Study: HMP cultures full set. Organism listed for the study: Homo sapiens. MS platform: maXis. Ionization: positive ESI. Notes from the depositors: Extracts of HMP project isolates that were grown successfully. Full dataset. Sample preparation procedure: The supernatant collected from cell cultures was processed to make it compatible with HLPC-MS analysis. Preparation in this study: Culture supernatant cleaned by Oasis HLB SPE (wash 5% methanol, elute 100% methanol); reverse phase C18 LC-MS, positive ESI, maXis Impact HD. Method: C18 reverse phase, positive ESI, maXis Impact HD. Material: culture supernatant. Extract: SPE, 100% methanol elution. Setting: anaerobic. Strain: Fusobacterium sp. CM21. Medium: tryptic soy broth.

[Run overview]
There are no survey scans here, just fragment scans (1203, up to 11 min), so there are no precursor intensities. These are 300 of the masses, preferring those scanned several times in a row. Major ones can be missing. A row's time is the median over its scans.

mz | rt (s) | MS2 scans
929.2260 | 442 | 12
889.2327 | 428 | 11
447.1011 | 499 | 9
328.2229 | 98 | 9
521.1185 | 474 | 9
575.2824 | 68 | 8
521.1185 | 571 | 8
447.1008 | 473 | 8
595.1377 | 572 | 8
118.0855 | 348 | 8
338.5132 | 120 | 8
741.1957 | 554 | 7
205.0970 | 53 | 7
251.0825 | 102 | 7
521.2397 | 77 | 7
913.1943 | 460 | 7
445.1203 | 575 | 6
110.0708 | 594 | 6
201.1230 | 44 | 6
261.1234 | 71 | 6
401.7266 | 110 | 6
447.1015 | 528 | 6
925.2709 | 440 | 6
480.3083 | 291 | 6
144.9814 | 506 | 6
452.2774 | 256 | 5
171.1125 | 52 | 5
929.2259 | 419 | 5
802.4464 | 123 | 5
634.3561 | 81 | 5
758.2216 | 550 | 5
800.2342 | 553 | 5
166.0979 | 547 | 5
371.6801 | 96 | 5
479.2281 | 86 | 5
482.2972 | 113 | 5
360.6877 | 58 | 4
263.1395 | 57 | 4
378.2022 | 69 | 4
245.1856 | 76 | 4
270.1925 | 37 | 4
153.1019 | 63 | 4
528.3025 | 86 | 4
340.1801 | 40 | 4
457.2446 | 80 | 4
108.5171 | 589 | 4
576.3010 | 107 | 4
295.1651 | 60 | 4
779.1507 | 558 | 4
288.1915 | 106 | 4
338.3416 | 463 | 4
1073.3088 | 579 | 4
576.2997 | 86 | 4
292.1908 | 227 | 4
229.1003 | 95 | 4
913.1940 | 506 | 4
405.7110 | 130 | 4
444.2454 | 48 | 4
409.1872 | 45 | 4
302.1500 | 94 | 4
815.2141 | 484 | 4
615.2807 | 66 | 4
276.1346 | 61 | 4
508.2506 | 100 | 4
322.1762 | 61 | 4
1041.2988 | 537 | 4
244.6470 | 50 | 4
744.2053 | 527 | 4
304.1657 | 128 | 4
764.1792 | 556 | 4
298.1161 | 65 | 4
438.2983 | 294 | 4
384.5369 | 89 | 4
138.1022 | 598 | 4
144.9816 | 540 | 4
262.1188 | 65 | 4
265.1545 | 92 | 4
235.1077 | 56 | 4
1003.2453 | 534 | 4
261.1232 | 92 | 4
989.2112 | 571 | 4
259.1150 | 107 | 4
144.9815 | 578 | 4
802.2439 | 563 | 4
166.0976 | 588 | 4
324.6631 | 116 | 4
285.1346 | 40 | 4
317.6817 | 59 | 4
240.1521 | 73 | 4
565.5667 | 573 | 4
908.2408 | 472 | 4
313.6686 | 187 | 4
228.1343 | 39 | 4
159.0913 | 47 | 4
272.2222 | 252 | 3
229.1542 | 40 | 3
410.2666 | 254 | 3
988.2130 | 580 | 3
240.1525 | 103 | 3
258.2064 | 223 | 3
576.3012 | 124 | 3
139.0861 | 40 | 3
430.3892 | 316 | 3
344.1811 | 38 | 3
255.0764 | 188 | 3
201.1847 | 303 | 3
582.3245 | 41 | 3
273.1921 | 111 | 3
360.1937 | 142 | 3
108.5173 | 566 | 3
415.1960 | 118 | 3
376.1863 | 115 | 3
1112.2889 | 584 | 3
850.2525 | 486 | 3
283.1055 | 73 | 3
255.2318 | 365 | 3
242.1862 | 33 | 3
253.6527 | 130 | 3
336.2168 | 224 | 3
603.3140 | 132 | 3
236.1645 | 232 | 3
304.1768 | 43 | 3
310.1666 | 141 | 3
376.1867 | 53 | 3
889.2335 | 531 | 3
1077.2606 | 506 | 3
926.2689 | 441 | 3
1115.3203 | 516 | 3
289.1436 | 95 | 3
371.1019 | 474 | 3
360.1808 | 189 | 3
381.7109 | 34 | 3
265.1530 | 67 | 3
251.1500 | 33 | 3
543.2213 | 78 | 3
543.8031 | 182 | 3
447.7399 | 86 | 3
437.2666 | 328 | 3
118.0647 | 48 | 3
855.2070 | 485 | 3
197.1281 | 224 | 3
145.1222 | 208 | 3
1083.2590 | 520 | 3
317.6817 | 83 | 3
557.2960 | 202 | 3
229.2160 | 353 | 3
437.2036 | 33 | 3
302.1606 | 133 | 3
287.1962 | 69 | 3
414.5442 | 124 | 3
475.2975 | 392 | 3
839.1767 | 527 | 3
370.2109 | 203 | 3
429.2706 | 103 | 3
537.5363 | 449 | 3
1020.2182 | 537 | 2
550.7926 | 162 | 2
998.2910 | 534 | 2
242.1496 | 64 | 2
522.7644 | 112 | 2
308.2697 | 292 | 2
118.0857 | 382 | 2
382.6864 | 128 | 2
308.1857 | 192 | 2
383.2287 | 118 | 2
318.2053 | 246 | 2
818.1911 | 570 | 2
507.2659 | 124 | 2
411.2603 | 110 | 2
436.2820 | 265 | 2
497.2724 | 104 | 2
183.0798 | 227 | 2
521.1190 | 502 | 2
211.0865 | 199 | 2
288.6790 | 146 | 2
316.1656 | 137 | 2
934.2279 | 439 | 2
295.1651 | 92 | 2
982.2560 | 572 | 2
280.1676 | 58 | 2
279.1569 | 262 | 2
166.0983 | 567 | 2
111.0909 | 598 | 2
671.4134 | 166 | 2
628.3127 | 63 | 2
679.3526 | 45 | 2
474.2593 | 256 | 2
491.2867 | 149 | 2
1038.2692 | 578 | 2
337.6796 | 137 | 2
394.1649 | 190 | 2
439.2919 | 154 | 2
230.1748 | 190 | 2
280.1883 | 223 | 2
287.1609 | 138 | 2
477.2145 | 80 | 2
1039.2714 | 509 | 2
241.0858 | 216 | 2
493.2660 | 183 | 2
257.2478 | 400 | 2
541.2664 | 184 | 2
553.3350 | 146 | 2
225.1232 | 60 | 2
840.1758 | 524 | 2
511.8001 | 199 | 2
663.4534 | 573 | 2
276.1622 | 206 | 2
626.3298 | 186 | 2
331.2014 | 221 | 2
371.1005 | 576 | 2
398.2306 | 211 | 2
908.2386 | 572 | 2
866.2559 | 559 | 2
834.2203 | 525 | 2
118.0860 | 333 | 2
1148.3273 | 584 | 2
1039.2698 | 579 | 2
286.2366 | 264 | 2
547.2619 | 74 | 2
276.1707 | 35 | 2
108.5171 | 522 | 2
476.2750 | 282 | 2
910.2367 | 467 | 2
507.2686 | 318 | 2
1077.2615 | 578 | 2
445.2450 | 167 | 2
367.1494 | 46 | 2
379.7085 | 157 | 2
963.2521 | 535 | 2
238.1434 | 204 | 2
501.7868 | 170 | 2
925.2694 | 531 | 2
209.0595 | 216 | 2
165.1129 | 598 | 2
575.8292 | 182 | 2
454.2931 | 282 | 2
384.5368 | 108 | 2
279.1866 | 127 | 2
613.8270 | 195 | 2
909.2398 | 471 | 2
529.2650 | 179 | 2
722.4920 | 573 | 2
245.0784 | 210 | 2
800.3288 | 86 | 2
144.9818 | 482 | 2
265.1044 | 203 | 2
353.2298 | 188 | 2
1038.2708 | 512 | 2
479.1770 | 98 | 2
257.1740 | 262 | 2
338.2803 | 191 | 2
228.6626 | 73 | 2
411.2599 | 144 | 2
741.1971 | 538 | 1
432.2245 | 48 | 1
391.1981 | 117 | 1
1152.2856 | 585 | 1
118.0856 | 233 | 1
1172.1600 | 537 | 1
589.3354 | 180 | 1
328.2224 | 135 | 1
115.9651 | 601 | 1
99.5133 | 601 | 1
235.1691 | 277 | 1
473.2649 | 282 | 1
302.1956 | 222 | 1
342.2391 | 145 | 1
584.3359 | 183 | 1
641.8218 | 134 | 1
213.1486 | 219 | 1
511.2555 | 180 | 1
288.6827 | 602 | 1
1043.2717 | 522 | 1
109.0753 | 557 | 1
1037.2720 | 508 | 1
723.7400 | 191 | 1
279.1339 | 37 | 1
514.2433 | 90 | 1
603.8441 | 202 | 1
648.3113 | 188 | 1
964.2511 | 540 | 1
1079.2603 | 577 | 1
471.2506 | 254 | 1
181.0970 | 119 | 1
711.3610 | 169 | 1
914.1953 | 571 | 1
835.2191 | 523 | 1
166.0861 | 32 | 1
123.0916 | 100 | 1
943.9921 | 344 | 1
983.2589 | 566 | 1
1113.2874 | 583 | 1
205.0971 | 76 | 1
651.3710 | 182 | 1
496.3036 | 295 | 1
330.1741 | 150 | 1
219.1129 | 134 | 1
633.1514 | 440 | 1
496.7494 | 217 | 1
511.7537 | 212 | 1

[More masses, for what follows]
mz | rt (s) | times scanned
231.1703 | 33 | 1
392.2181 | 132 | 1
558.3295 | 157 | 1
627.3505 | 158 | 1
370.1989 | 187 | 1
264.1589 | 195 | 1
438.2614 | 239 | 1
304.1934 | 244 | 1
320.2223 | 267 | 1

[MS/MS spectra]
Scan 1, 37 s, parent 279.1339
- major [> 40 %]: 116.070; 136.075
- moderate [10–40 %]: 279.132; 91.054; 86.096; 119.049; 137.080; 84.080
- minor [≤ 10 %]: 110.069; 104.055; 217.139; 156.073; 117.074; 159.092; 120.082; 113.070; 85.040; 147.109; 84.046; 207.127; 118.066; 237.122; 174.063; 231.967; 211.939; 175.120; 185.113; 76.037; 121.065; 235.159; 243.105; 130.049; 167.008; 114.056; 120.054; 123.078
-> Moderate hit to tyrosyl-proline, c1(O)ccc(CC(N)C(=O)N2CCCC2C(=O)O)cc1; C14H18N2O4 as [M+H]+. The formula is firmer than the structure.
Peaks: 84.080: C5H10N+; 86.096: C5H12N+; 91.054: C7H7+; 116.070: C5H10NO2+; 119.049: C8H7O+; 121.065: C8H9O+; 136.075: C8H10NO+; 279.132: C14H19N2O4+ (precursor)

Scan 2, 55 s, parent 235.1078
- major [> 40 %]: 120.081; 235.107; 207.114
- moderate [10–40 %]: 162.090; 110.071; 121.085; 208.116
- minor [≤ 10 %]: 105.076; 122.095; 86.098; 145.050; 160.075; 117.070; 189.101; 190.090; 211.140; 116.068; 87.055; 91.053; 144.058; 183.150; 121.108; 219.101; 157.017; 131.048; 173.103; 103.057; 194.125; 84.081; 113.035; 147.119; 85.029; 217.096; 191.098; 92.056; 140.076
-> Likely CYCLO(-PHE-SER), O=C1NC(Cc2ccccc2)C(=O)NC1CO or a close isomer (C12H14N2O3, [M+H]+). Likely class: Carboxylic acids and derivatives.
Peaks: 117.070: C9H9+; 120.081: C8H10N+; 122.095: C8H12N+; 160.075: C10H10NO+ loss of C2H5NO2; 162.090: C10H12NO+ loss of C2H3NO2; 235.107: C12H15N2O3+ (precursor)

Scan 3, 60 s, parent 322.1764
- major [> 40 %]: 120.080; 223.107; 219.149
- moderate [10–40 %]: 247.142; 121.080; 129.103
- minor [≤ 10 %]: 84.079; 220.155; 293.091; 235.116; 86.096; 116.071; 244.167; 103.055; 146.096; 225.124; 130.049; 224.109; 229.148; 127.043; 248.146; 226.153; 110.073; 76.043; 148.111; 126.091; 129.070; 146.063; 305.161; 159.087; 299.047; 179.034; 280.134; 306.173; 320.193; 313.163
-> Likely Val-Phe-Gly, CC(C)C(N)C(=O)NC(Cc1ccccc1)C(=O)NCC(=O)O or a close isomer (C16H23N3O4, [M+H]+).
Peaks: 86.096: C5H12N+; 103.055: C8H7+; 116.071: C5H10NO2+; 120.080: C8H10N+; 129.103: C6H13N2O+; 130.049: C5H8NO3+; 146.096: C10H12N+; 219.149: C13H19N2O+; 223.107: C11H15N2O3+ loss of C5H9NO; 225.124: C11H17N2O3+ loss of C5H7NO; 247.142: C14H19N2O2+ loss of C2H5NO2

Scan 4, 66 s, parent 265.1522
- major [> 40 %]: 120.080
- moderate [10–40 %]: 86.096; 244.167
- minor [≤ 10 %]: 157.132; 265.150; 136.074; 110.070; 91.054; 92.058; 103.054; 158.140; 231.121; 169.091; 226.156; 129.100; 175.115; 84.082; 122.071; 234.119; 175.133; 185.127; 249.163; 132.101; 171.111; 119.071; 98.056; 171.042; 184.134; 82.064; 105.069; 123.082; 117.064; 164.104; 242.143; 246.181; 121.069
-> Likely Phenylalanylvaline, CC(C)C(NC(=O)C(N)Cc1ccccc1)C(=O)O or a close isomer (C14H20N2O3, [M+H]+). Likely class: Carboxylic acids and derivatives.
Peaks: 86.096: C5H12N+; 91.054: C7H7+; 120.080: C8H10N+; 136.074: C8H10NO+

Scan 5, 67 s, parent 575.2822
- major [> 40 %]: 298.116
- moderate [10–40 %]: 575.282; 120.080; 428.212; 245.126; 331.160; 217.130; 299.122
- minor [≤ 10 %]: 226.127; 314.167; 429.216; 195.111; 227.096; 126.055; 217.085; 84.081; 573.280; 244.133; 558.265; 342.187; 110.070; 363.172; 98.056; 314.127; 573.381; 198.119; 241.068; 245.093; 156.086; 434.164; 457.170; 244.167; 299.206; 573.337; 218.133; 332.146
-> [M+H]+ of C27H38N6O8; a weak lead is NC(=O)CCC(NC(=O)C1CCCN1C(=O)C1CCCN1C(=O)C(N)Cc1ccccc1)C(=O)NC(CO)C(=O)O or something close to it. Likely class: Polypeptides. A better scan would help confirm this.
Peaks: 84.081: C5H10N+; 120.080: C8H10N+; 126.055: C6H8NO2+; 217.085: C13H13O3+; 226.127: C8H20NO6+; 244.133: C15H18NO2+; 331.160: C13H23N4O6+; 428.212: C18H30N5O7+

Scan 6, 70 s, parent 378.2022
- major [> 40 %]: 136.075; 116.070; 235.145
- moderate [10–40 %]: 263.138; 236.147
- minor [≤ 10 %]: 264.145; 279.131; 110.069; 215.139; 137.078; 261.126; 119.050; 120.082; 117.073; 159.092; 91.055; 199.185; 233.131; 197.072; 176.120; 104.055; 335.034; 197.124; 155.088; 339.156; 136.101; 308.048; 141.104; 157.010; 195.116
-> [M+H]+ of C19H27N3O5; a weak lead is Tyr-Val-Pro, CC(C)C(NC(=O)C(N)Cc1ccc(O)cc1)C(=O)N1CCCC1C(=O)O or something close to it. Likely class: Carboxylic acids and derivatives.
Peaks: 116.070: C5H10NO2+; 136.075: C8H10NO+; 215.139: C10H19N2O3+; 235.145: C13H19N2O2+; 263.138: C14H19N2O3+

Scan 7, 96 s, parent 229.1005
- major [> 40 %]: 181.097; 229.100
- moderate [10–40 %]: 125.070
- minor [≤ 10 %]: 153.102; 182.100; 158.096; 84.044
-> [M+H]+ of C10H16N2O2S; a weak lead is cyclo(methionylpropyl), CSCCC1NC(=O)C2CCCN2C1=O or something close to it.
Peaks: 125.070: C6H9N2O+; 153.102: C8H13N2O+ loss of C2H4OS; 181.097: C9H13N2O2+ loss of CH4S; 229.100: C10H17N2O2S+ (precursor)

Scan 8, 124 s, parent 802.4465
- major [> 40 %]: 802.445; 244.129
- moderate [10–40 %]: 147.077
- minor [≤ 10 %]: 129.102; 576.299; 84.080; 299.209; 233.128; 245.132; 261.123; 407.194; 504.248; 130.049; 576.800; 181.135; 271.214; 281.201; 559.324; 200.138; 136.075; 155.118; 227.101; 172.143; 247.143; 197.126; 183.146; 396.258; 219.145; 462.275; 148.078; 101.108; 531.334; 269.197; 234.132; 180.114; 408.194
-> [M+H]+ of C38H59N9O10; a weak lead is CC(NC(=O)C(N)CCCCN)C(=O)NC(C(=O)N1CCCC1C(=O)NC(Cc1ccc(O)cc1)C(=O)N1CCCC1C(=O)NC(CCC(N)=O)C(=O)O)C(C)C or something close to it.
Peaks: 84.080: C5H10N+; 129.102: C6H13N2O+; 130.049: C5H8NO3+; 136.075: C8H10NO+; 147.077: C5H11N2O3+; 155.118: C8H15N2O+; 227.101: C10H15N2O4+; 233.128: C13H17N2O2+; 261.123: C14H17N2O3+; 271.214: C18H27N2+; 281.201: C19H25N2+; 802.445: C38H60N9O10+ (precursor)

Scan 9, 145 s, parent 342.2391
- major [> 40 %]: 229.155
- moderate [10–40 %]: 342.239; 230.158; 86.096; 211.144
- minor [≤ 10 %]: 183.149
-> [M+H]+ of C17H31N3O4: diprotin A, CCC(C)C(N)C(=O)N1CCCC1C(=O)NC(C(=O)O)C(C)CC, or an isomer much like it.
Ranked candidates for C17H31N3O4 [M+H]+: 0.20 diprotin A, CCC(C)C(N)C(=O)N1CCCC1C(=O)NC(C(=O)O)C(C)CC; 0.07 Leu-Pro-Ile, CCC(C)C(NC(=O)C1CCCN1C(=O)C(N)CC(C)C)C(=O)O; 0.06 Ile-Pro-Leu, CCC(C)C(N)C(=O)N1CCCC1C(=O)NC(CC(C)C)C(=O)O; 0.05 Leu-Pro-Leu, CC(C)CC(N)C(=O)N1CCCC1C(=O)NC(CC(C)C)C(=O)O; 0.62 none of these
Peaks: 86.096: C5H12N+; 183.149: C10H19N2O+; 211.144: C11H19N2O2+; 229.155: C11H21N2O3+; 342.239: C17H32N3O4+ (precursor)

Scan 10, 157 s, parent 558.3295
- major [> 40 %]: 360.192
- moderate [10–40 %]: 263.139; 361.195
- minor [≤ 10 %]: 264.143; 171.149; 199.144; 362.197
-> Likely CC(C)C(N)C(=O)NC(C(=O)N1CCCC1C(=O)N1CCCC1C(=O)NC(Cc1ccccc1)C(=O)O)C(C)C or a close isomer (C29H43N5O6, [M+H]+).
Peaks: 263.139: C14H19N2O3+; 360.192: C19H26N3O4+

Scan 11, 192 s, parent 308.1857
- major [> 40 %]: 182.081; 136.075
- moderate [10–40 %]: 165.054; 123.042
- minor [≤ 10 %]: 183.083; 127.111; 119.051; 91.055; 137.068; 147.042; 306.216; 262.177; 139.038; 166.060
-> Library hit: Tyr-C8:0; C17H25NO4; [M+H]+; CCCCCCCC(=O)NC(Cc1ccc(O)cc1)C(=O)O.
Peaks: 91.055: C7H7+ benzyl/tropylium; 127.111: C8H15O+ from *C(=O)CCCCCCC; 136.075: C8H10NO+ tyrosine immonium; 165.054: C9H9O3+ from *C(Cc1ccc(O)cc1)C(=O)O; 182.081: C9H12NO3+ from *NC(Cc1ccc(O)cc1)C(=O)O

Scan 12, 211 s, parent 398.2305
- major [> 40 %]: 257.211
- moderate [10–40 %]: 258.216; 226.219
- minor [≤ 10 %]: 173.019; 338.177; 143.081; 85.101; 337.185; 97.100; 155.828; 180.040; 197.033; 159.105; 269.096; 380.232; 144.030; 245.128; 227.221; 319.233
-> lysophosphatidylethanolamine; LPE 12:0; C17H36NO7P; [M+H]+.
Peaks: 257.211: C15H29O3+

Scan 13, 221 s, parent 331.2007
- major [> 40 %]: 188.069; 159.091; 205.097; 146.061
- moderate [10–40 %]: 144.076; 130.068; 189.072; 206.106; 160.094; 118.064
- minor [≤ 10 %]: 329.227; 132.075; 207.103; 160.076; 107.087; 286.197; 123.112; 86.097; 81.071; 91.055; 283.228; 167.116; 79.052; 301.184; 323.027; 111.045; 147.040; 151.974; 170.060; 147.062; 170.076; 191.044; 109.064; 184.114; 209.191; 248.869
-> Tentative: Trp-C8:0 (C19H26N2O3, [M+H]+), c12ccccc1[nH]cc2CC(NC(=O)CCCCCCC)C(=O)O, or a close isomer.
Peaks: 118.064: C8H8N+; 146.061: C9H8NO+; 159.091: C10H11N2+; 170.060: C11H8NO+; 188.069: C11H10NO2+; 205.097: C11H13N2O2+

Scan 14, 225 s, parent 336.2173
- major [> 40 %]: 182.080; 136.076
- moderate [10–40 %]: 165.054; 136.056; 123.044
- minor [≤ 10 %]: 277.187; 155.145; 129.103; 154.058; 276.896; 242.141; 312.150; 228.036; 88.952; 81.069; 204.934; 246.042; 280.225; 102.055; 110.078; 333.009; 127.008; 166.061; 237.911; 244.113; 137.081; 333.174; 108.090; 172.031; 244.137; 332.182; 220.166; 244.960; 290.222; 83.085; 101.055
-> Likely C10:0 N-Acyl Tyrosine, CCCCCCCCCC(=O)NC(Cc1ccc(O)cc1)C(=O)O or a close isomer (C19H29NO4, [M+H]+).
Ranked candidates for C19H29NO4 [M+H]+: 0.45 C10:0 N-Acyl Tyrosine, CCCCCCCCCC(=O)NC(Cc1ccc(O)cc1)C(=O)O; 0.55 none of these
Peaks: 81.069: C6H9+; 123.044: C7H7O2+; 136.076: C8H10NO+; 165.054: C9H9O3+; 182.080: C9H12NO3+; 280.225: C17H30NO2+ loss of C2O2

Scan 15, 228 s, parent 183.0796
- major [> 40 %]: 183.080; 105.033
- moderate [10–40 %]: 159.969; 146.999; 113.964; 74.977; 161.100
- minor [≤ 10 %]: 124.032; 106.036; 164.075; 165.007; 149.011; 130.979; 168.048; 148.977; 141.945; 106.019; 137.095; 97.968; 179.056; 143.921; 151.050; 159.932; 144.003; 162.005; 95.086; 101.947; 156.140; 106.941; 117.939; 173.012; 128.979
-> Likely Benzophenone, O=C(c1ccccc1)c1ccccc1 (C13H10O, [M+H]+). Likely class: Benzene and substituted derivatives. A better scan would help confirm this.
Ranked candidates for C13H10O [M+H]+: 0.87 Benzophenone, O=C(c1ccccc1)c1ccccc1; 0.13 none of these
Peaks: 105.033: C7H5O+ benzoyl; 183.080: C13H11O+ (precursor)

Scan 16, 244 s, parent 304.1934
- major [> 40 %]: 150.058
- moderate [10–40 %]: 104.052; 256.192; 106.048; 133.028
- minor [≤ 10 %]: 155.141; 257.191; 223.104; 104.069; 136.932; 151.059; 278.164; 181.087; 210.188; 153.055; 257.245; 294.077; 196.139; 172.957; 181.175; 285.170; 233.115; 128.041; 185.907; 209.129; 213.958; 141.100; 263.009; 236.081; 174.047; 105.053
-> Likely 2-(decanoylamino)-4-methylsulfanylbutanoic acid, CCCCCCCCCC(=O)NC(CCSC)C(=O)O (C15H29NO3S, [M+H]+).
Ranked candidates for C15H29NO3S [M+H]+: 0.84 2-(decanoylamino)-4-methylsulfanylbutanoic acid, CCCCCCCCCC(=O)NC(CCSC)C(=O)O; 0.16 none of these
Peaks: 104.052: C4H10NS+; 106.048: C3H8NO3+; 150.058: C5H12NO2S+ from *NC(CCSC)C(=O)O; 153.055: C8H9O3+; 181.087: C7H17O3S+; 256.192: C14H26NO3+ loss of CH4S

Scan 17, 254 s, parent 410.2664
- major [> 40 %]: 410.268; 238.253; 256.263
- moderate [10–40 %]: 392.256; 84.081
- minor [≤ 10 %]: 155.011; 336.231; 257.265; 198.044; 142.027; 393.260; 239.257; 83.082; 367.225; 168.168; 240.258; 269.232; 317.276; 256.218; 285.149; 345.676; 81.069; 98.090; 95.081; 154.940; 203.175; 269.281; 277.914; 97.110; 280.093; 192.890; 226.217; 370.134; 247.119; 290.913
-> [M+H]+ of LPE O-14:1, C19H40NO6P.
Peaks: 84.081: C5H10N+; 142.027: C2H9NO4P+; 155.011: C3H8O5P+; 198.044: C9H11O3P+•; 238.253: C16H32N+; 256.263: C16H34NO+; 336.231: C16H35NO4P+ loss of C3H6O2; 367.225: C17H36O6P+ loss of C2H5N; 392.256: C19H39NO5P+ loss of H2O; 410.268: C19H41NO6P+ (precursor)

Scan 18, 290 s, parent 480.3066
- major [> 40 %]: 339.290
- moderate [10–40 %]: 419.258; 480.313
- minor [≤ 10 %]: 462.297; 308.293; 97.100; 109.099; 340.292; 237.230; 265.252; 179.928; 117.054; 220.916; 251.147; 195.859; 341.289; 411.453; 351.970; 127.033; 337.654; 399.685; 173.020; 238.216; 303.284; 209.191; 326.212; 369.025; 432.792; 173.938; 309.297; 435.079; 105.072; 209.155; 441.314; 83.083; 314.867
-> Lipid: LPE 18:1 (C23H46NO7P, [M+H]+).
Peaks: 97.100: C7H13+; 117.054: C5H9O3+; 173.020: C3H10O6P+; 238.216: C15H28NO+; 265.252: C18H33O+; 308.293: C20H38NO+; 339.290: C21H39O3+; 419.258: C21H40O6P+ loss of C2H7NO; 462.297: C23H45NO6P+ loss of H2O

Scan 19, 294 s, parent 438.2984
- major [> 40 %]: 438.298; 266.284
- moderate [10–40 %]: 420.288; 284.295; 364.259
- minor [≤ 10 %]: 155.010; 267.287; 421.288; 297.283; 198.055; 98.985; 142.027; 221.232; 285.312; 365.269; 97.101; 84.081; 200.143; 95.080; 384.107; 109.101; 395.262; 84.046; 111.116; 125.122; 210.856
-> [M+H]+ of C21H44NO6P. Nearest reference: LPE O-16:1; the fit is partial.
Peaks: 84.081: C5H10N+; 97.101: C7H13+; 98.985: H4O4P+; 111.116: C8H15+; 142.027: C2H9NO4P+; 155.010: C3H8O5P+; 266.284: C18H36N+; 284.295: C18H38NO+; 364.259: C18H39NO4P+ loss of C3H6O2; 420.288: C21H43NO5P+ loss of H2O; 438.298: C21H45NO6P+ (precursor)

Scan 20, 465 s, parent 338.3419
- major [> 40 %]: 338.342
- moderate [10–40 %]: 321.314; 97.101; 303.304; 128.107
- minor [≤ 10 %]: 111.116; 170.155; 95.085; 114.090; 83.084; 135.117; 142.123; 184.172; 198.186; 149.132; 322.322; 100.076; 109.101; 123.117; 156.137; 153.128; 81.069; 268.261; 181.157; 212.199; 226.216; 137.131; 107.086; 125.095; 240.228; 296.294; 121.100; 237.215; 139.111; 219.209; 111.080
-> FA 22:1 amide, C22H43NO, [M+H]+ (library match).
Peaks: 81.069: C6H9+; 95.085: C7H11+; 97.101: C7H13+; 100.076: C5H10NO+; 107.086: C8H11+; 109.101: C8H13+; 111.080: C7H11O+; 111.116: C8H15+; 114.090: C6H12NO+; 121.100: C9H13+; 123.117: C9H15+; 125.095: C8H13O+; 128.107: C7H14NO+; 135.117: C10H15+; 137.131: C10H17+; 139.111: C9H15O+; 142.123: C8H16NO+; 149.132: C11H17+; 153.128: C10H17O+; 156.137: C9H18NO+; 198.186: C12H24NO+; 226.216: C14H28NO+; 268.261: C17H34NO+ loss of C5H10; 303.304: C22H39+ loss of H2O + NH3; 321.314: C22H41O+ loss of NH3; 338.342: C22H44NO+ (precursor)

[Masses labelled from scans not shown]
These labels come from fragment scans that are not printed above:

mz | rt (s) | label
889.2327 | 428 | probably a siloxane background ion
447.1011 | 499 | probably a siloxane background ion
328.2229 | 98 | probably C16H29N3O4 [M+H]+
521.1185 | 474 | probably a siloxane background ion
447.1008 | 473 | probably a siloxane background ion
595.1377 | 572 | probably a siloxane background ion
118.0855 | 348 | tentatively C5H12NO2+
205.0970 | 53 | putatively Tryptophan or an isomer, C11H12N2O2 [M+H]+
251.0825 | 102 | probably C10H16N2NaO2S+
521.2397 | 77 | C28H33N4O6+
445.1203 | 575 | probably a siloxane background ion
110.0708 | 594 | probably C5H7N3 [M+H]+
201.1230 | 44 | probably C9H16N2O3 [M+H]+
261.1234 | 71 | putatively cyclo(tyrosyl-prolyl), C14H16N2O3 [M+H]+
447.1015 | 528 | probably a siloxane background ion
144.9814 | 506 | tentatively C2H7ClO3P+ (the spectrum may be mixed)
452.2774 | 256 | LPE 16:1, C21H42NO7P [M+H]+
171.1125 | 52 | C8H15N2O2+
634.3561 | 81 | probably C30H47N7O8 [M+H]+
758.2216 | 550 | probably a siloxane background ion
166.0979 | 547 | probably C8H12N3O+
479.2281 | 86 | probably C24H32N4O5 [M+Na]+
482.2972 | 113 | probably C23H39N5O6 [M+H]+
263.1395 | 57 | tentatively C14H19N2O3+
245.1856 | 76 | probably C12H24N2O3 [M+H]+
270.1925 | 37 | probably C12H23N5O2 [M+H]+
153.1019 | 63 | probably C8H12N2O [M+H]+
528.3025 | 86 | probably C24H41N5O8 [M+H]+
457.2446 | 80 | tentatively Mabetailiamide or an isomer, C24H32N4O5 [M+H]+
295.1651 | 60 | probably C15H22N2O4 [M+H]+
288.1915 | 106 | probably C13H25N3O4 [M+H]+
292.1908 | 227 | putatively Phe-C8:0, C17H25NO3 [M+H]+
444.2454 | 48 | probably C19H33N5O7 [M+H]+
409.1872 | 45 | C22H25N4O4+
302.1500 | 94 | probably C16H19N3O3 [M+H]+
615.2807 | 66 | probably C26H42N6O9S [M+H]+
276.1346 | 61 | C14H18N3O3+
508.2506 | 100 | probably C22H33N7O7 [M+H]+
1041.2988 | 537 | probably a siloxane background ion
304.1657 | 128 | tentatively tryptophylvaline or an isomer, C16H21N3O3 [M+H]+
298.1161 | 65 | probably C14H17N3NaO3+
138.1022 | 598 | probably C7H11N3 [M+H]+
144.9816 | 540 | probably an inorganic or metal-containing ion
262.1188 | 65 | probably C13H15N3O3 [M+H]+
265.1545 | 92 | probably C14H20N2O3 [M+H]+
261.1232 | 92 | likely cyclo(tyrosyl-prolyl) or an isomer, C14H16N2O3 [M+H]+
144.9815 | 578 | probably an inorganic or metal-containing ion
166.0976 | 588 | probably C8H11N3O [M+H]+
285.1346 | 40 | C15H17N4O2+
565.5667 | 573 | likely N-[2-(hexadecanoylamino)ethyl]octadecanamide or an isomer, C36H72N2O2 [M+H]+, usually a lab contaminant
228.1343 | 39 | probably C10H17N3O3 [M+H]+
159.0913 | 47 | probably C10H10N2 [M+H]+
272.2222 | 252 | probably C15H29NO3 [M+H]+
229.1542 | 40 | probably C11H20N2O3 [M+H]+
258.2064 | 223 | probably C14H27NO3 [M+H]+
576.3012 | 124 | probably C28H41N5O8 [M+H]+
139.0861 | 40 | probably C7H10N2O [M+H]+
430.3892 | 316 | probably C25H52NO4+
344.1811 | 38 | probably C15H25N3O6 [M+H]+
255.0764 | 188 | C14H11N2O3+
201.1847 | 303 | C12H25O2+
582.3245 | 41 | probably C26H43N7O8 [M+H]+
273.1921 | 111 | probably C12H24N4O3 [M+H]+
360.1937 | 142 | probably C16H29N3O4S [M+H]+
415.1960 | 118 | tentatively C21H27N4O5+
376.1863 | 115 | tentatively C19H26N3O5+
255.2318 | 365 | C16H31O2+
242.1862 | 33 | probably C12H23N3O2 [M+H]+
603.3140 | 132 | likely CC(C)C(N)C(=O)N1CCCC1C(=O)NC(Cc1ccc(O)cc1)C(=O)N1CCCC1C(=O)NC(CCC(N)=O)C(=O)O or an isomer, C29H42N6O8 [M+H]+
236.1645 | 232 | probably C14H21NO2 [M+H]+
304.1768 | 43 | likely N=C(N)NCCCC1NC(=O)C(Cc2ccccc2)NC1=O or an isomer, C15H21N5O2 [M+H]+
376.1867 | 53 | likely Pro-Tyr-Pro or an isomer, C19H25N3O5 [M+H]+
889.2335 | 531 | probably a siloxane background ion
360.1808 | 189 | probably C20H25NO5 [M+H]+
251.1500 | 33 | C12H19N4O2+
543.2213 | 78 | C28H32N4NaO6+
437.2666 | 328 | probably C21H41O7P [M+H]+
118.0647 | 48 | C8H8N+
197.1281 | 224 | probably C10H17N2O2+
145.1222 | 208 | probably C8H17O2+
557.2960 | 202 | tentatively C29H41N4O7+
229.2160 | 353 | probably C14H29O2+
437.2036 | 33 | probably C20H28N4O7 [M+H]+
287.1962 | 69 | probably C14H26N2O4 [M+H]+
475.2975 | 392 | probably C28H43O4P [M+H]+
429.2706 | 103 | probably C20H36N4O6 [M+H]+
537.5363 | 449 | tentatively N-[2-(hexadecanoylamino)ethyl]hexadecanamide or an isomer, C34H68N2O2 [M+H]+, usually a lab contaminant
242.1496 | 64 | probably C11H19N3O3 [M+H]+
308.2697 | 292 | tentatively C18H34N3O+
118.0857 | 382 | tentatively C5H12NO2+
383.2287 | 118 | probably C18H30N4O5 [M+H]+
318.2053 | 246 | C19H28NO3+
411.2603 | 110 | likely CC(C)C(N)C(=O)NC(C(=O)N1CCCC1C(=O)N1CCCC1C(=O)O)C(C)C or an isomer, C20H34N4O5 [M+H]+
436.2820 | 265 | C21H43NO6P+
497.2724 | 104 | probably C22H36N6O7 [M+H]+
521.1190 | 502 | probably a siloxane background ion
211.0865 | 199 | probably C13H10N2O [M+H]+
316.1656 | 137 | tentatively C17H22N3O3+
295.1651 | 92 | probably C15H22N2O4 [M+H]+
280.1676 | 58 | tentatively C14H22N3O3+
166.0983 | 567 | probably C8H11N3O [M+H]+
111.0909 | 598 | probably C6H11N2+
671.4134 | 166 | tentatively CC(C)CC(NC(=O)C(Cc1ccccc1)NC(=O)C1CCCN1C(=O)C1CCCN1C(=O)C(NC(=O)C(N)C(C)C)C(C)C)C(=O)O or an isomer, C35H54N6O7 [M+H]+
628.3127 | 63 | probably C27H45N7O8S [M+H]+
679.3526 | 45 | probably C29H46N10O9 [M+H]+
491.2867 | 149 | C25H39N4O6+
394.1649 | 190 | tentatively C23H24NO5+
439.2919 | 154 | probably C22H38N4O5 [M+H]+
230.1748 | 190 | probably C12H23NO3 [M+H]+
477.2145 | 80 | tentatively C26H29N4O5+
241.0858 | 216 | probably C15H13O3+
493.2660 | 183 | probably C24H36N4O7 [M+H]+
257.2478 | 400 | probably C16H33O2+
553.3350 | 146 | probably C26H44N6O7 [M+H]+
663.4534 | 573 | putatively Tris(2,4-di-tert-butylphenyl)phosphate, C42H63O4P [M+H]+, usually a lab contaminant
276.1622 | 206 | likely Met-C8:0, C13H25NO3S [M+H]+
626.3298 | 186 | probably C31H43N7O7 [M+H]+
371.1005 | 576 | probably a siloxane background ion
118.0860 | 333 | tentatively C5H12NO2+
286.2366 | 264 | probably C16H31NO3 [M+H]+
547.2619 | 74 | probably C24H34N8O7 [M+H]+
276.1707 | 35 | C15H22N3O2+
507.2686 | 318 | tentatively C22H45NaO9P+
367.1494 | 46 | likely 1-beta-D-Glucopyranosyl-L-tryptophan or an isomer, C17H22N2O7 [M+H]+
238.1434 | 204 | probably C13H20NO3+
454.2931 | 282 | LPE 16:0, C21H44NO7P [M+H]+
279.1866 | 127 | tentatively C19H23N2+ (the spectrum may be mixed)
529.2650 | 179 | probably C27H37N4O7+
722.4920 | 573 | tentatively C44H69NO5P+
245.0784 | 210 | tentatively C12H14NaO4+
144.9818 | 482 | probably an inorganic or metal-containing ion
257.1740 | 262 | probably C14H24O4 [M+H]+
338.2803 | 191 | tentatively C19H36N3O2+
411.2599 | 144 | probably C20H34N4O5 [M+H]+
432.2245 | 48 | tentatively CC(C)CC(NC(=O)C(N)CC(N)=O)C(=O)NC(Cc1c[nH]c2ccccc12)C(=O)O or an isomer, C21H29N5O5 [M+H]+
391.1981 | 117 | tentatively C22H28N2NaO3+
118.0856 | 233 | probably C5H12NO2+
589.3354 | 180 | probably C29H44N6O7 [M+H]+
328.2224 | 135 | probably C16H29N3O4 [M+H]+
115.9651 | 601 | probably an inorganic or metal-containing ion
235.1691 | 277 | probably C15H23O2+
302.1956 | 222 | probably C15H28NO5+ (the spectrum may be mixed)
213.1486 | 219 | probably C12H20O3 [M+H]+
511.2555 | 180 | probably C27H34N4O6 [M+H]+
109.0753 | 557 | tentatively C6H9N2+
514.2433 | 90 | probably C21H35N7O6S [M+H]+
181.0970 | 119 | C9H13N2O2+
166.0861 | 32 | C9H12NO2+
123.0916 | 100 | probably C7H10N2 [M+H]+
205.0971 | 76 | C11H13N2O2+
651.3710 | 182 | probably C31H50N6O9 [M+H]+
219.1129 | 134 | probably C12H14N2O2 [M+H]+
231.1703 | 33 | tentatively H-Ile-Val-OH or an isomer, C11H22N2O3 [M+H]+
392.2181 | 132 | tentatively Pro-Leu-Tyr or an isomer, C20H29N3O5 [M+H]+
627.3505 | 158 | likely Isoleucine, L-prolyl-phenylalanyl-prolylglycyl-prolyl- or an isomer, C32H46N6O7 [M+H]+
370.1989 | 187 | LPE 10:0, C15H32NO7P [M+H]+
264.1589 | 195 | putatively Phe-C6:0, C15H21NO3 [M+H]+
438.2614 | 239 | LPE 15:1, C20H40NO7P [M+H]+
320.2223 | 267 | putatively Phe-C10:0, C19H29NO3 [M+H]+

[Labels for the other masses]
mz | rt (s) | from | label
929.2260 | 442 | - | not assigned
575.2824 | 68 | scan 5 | tentatively NC(=O)CCC(NC(=O)C1CCCN1C(=O)C1CCCN1C(=O)C(N)Cc1ccccc1)C(=O)NC(CO)C(=O)O or an isomer, C27H38N6O8 [M+H]+
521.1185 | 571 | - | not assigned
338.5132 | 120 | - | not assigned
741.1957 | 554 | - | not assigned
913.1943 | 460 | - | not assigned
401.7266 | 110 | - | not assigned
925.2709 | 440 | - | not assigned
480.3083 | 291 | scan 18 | LPE 18:1, C23H46NO7P [M+H]+
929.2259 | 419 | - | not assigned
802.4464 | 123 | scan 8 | tentatively CC(NC(=O)C(N)CCCCN)C(=O)NC(C(=O)N1CCCC1C(=O)NC(Cc1ccc(O)cc1)C(=O)N1CCCC1C(=O)NC(CCC(N)=O)C(=O)O)C(C)C or an isomer, C38H59N9O10 [M+H]+
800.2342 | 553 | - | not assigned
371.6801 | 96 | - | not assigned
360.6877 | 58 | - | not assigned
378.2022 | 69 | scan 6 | tentatively Tyr-Val-Pro or an isomer, C19H27N3O5 [M+H]+
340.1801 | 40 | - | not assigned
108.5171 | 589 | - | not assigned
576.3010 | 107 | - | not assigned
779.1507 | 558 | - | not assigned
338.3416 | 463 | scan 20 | putatively FA 22:1 amide, C22H43NO [M+H]+, usually a lab contaminant
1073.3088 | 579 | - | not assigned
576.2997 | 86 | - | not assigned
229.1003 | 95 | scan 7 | tentatively cyclo(methionylpropyl) or an isomer, C10H16N2O2S [M+H]+
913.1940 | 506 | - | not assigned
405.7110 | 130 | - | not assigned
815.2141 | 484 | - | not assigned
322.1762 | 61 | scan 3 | likely Val-Phe-Gly or an isomer, C16H23N3O4 [M+H]+
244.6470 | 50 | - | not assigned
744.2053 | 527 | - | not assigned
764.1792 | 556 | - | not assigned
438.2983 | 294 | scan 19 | tentatively LPE O-16:1 or an isomer, C21H44NO6P [M+H]+
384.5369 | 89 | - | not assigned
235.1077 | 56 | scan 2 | likely CYCLO(-PHE-SER) or an isomer, C12H14N2O3 [M+H]+
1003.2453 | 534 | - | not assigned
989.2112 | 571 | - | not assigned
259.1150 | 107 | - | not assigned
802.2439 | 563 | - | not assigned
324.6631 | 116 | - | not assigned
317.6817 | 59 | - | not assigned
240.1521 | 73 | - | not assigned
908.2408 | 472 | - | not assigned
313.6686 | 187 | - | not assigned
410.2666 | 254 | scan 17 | LPE O-14:1, C19H40NO6P [M+H]+
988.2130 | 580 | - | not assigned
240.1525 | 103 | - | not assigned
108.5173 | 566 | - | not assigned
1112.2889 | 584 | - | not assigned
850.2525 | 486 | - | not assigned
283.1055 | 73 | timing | probably [M+Na]+ of the molecule that gives 261.1234 (putatively cyclo(tyrosyl-prolyl))
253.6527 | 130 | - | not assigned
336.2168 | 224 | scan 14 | likely C10:0 N-Acyl Tyrosine or an isomer, C19H29NO4 [M+H]+
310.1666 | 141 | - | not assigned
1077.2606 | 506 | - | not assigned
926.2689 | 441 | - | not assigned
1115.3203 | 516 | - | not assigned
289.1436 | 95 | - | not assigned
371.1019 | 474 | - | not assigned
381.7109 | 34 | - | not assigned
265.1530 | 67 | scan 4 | likely Phenylalanylvaline or an isomer, C14H20N2O3 [M+H]+
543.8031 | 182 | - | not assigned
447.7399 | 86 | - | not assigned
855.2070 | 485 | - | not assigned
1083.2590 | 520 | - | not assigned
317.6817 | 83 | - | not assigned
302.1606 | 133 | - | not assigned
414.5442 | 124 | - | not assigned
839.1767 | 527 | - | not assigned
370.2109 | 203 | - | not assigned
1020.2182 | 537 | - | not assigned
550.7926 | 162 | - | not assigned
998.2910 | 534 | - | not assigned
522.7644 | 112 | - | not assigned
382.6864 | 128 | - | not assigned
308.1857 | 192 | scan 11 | putatively Tyr-C8:0, C17H25NO4 [M+H]+
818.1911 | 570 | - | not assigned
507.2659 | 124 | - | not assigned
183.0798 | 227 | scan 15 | likely Benzophenone, C13H10O [M+H]+, usually a lab contaminant
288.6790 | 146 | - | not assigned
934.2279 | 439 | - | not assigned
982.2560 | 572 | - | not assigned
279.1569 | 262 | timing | probably [M+Na]+ of the molecule that gives 257.1740 (C14H24O4)
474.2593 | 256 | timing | probably [M+Na]+ of the molecule that gives 452.2774 (LPE 16:1)
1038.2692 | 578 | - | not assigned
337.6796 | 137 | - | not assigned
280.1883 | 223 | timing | probably [M+Na]+ of the molecule that gives 258.2064 (C14H27NO3)
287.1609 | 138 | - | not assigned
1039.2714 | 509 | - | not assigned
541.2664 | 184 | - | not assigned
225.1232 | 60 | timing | probably [M+H-NH3]+ of the molecule that gives 242.1496 (C11H19N3O3)
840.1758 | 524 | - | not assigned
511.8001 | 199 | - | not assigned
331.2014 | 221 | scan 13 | tentatively Trp-C8:0 or an isomer, C19H26N2O3 [M+H]+
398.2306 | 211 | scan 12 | LPE 12:0, C17H36NO7P [M+H]+
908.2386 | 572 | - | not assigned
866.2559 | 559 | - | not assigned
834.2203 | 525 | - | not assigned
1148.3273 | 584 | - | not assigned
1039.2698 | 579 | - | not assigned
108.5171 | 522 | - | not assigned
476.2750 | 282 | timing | probably [M+Na]+ of the molecule that gives 454.2931 (LPE 16:0)
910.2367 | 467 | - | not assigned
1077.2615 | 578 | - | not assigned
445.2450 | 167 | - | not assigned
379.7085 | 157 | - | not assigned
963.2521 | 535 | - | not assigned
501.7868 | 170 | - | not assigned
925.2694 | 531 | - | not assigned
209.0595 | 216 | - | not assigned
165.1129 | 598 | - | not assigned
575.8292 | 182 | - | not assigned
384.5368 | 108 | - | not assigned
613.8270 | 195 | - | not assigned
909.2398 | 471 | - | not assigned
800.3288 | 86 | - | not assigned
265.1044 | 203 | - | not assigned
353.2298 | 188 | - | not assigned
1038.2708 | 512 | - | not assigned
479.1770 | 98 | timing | probably [2M+Na]+ of the molecule that gives 229.1003 (tentatively cyclo(methionylpropyl) or an isomer)
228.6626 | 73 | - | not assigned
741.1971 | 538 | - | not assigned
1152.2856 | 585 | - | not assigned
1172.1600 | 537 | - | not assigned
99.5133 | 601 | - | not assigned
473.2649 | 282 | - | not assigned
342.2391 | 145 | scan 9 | diprotin A or an isomer, C17H31N3O4 [M+H]+
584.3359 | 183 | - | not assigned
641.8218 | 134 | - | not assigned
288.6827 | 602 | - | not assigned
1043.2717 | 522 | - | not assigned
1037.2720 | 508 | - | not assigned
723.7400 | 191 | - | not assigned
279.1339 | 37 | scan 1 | tentatively tyrosyl-proline or an isomer, C14H18N2O4 [M+H]+
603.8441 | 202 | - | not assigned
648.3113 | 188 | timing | probably [M+Na]+ of the molecule that gives 626.3298 (C31H43N7O7)
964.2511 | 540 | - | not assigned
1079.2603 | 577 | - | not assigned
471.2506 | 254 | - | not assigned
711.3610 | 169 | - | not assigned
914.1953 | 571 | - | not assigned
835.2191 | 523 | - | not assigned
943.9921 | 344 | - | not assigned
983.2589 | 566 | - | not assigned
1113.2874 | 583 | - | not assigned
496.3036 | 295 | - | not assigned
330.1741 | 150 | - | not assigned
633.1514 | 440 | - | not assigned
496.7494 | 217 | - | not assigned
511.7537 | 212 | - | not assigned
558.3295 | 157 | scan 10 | likely CC(C)C(N)C(=O)NC(C(=O)N1CCCC1C(=O)N1CCCC1C(=O)NC(Cc1ccccc1)C(=O)O)C(C)C or an isomer, C29H43N5O6 [M+H]+
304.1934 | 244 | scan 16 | likely 2-(decanoylamino)-4-methylsulfanylbutanoic acid, C15H29NO3S [M+H]+

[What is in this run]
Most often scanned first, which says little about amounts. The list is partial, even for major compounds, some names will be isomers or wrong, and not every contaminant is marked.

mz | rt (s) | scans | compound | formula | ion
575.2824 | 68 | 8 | tentatively NC(=O)CCC(NC(=O)C1CCCN1C(=O)C1CCCN1C(=O)C(N)Cc1ccccc1)C(=O)NC(CO)C(=O)O or an isomer | C27H38N6O8 | [M+H]+
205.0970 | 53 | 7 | putatively Tryptophan or an isomer | C11H12N2O2 | [M+H]+
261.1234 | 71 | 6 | putatively cyclo(tyrosyl-prolyl) | C14H16N2O3 | [M+H]+
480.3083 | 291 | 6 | LPE 18:1 | C23H46NO7P | [M+H]+
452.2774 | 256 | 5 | LPE 16:1 | C21H42NO7P | [M+H]+
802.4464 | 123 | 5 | tentatively CC(NC(=O)C(N)CCCCN)C(=O)NC(C(=O)N1CCCC1C(=O)NC(Cc1ccc(O)cc1)C(=O)N1CCCC1C(=O)NC(CCC(N)=O)C(=O)O)C(C)C or an isomer | C38H59N9O10 | [M+H]+
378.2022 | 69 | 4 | tentatively Tyr-Val-Pro or an isomer | C19H27N3O5 | [M+H]+
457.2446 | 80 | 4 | tentatively Mabetailiamide or an isomer | C24H32N4O5 | [M+H]+
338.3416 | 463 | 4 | putatively FA 22:1 amide, usually a lab contaminant | C22H43NO | [M+H]+
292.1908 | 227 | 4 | putatively Phe-C8:0 | C17H25NO3 | [M+H]+
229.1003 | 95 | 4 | tentatively cyclo(methionylpropyl) or an isomer | C10H16N2O2S | [M+H]+
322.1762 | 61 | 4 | likely Val-Phe-Gly or an isomer | C16H23N3O4 | [M+H]+
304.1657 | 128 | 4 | tentatively tryptophylvaline or an isomer | C16H21N3O3 | [M+H]+
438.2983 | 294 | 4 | tentatively LPE O-16:1 or an isomer | C21H44NO6P | [M+H]+
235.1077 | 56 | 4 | likely CYCLO(-PHE-SER) or an isomer | C12H14N2O3 | [M+H]+
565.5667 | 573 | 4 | likely N-[2-(hexadecanoylamino)ethyl]octadecanamide or an isomer, usually a lab contaminant | C36H72N2O2 | [M+H]+
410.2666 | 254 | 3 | LPE O-14:1 | C19H40NO6P | [M+H]+
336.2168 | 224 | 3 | likely C10:0 N-Acyl Tyrosine or an isomer | C19H29NO4 | [M+H]+
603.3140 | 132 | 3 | likely CC(C)C(N)C(=O)N1CCCC1C(=O)NC(Cc1ccc(O)cc1)C(=O)N1CCCC1C(=O)NC(CCC(N)=O)C(=O)O or an isomer | C29H42N6O8 | [M+H]+
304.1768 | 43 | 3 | likely N=C(N)NCCCC1NC(=O)C(Cc2ccccc2)NC1=O or an isomer | C15H21N5O2 | [M+H]+
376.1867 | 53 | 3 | likely Pro-Tyr-Pro or an isomer | C19H25N3O5 | [M+H]+
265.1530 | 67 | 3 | likely Phenylalanylvaline or an isomer | C14H20N2O3 | [M+H]+
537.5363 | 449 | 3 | tentatively N-[2-(hexadecanoylamino)ethyl]hexadecanamide or an isomer, usually a lab contaminant | C34H68N2O2 | [M+H]+
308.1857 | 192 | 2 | putatively Tyr-C8:0 | C17H25NO4 | [M+H]+
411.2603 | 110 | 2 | likely CC(C)C(N)C(=O)NC(C(=O)N1CCCC1C(=O)N1CCCC1C(=O)O)C(C)C or an isomer | C20H34N4O5 | [M+H]+
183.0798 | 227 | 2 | likely Benzophenone, usually a lab contaminant | C13H10O | [M+H]+
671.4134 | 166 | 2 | tentatively CC(C)CC(NC(=O)C(Cc1ccccc1)NC(=O)C1CCCN1C(=O)C1CCCN1C(=O)C(NC(=O)C(N)C(C)C)C(C)C)C(=O)O or an isomer | C35H54N6O7 | [M+H]+
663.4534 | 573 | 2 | putatively Tris(2,4-di-tert-butylphenyl)phosphate, usually a lab contaminant | C42H63O4P | [M+H]+
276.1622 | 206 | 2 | likely Met-C8:0 | C13H25NO3S | [M+H]+
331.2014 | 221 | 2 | tentatively Trp-C8:0 or an isomer | C19H26N2O3 | [M+H]+
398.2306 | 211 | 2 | LPE 12:0 | C17H36NO7P | [M+H]+
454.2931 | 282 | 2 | LPE 16:0 | C21H44NO7P | [M+H]+
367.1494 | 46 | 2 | likely 1-beta-D-Glucopyranosyl-L-tryptophan or an isomer | C17H22N2O7 | [M+H]+
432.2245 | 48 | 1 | tentatively CC(C)CC(NC(=O)C(N)CC(N)=O)C(=O)NC(Cc1c[nH]c2ccccc12)C(=O)O or an isomer | C21H29N5O5 | [M+H]+
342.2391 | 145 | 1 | diprotin A or an isomer | C17H31N3O4 | [M+H]+
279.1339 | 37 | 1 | tentatively tyrosyl-proline or an isomer | C14H18N2O4 | [M+H]+
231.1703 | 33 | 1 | tentatively H-Ile-Val-OH or an isomer | C11H22N2O3 | [M+H]+
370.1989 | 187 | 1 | LPE 10:0 | C15H32NO7P | [M+H]+
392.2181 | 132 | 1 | tentatively Pro-Leu-Tyr or an isomer | C20H29N3O5 | [M+H]+
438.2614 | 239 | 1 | LPE 15:1 | C20H40NO7P | [M+H]+
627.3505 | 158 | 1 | likely Isoleucine, L-prolyl-phenylalanyl-prolylglycyl-prolyl- or an isomer | C32H46N6O7 | [M+H]+
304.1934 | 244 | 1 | likely 2-(decanoylamino)-4-methylsulfanylbutanoic acid | C15H29NO3S | [M+H]+
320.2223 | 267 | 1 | putatively Phe-C10:0 | C19H29NO3 | [M+H]+
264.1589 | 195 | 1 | putatively Phe-C6:0 | C15H21NO3 | [M+H]+
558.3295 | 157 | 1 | likely CC(C)C(N)C(=O)NC(C(=O)N1CCCC1C(=O)N1CCCC1C(=O)NC(Cc1ccccc1)C(=O)O)C(C)C or an isomer | C29H43N5O6 | [M+H]+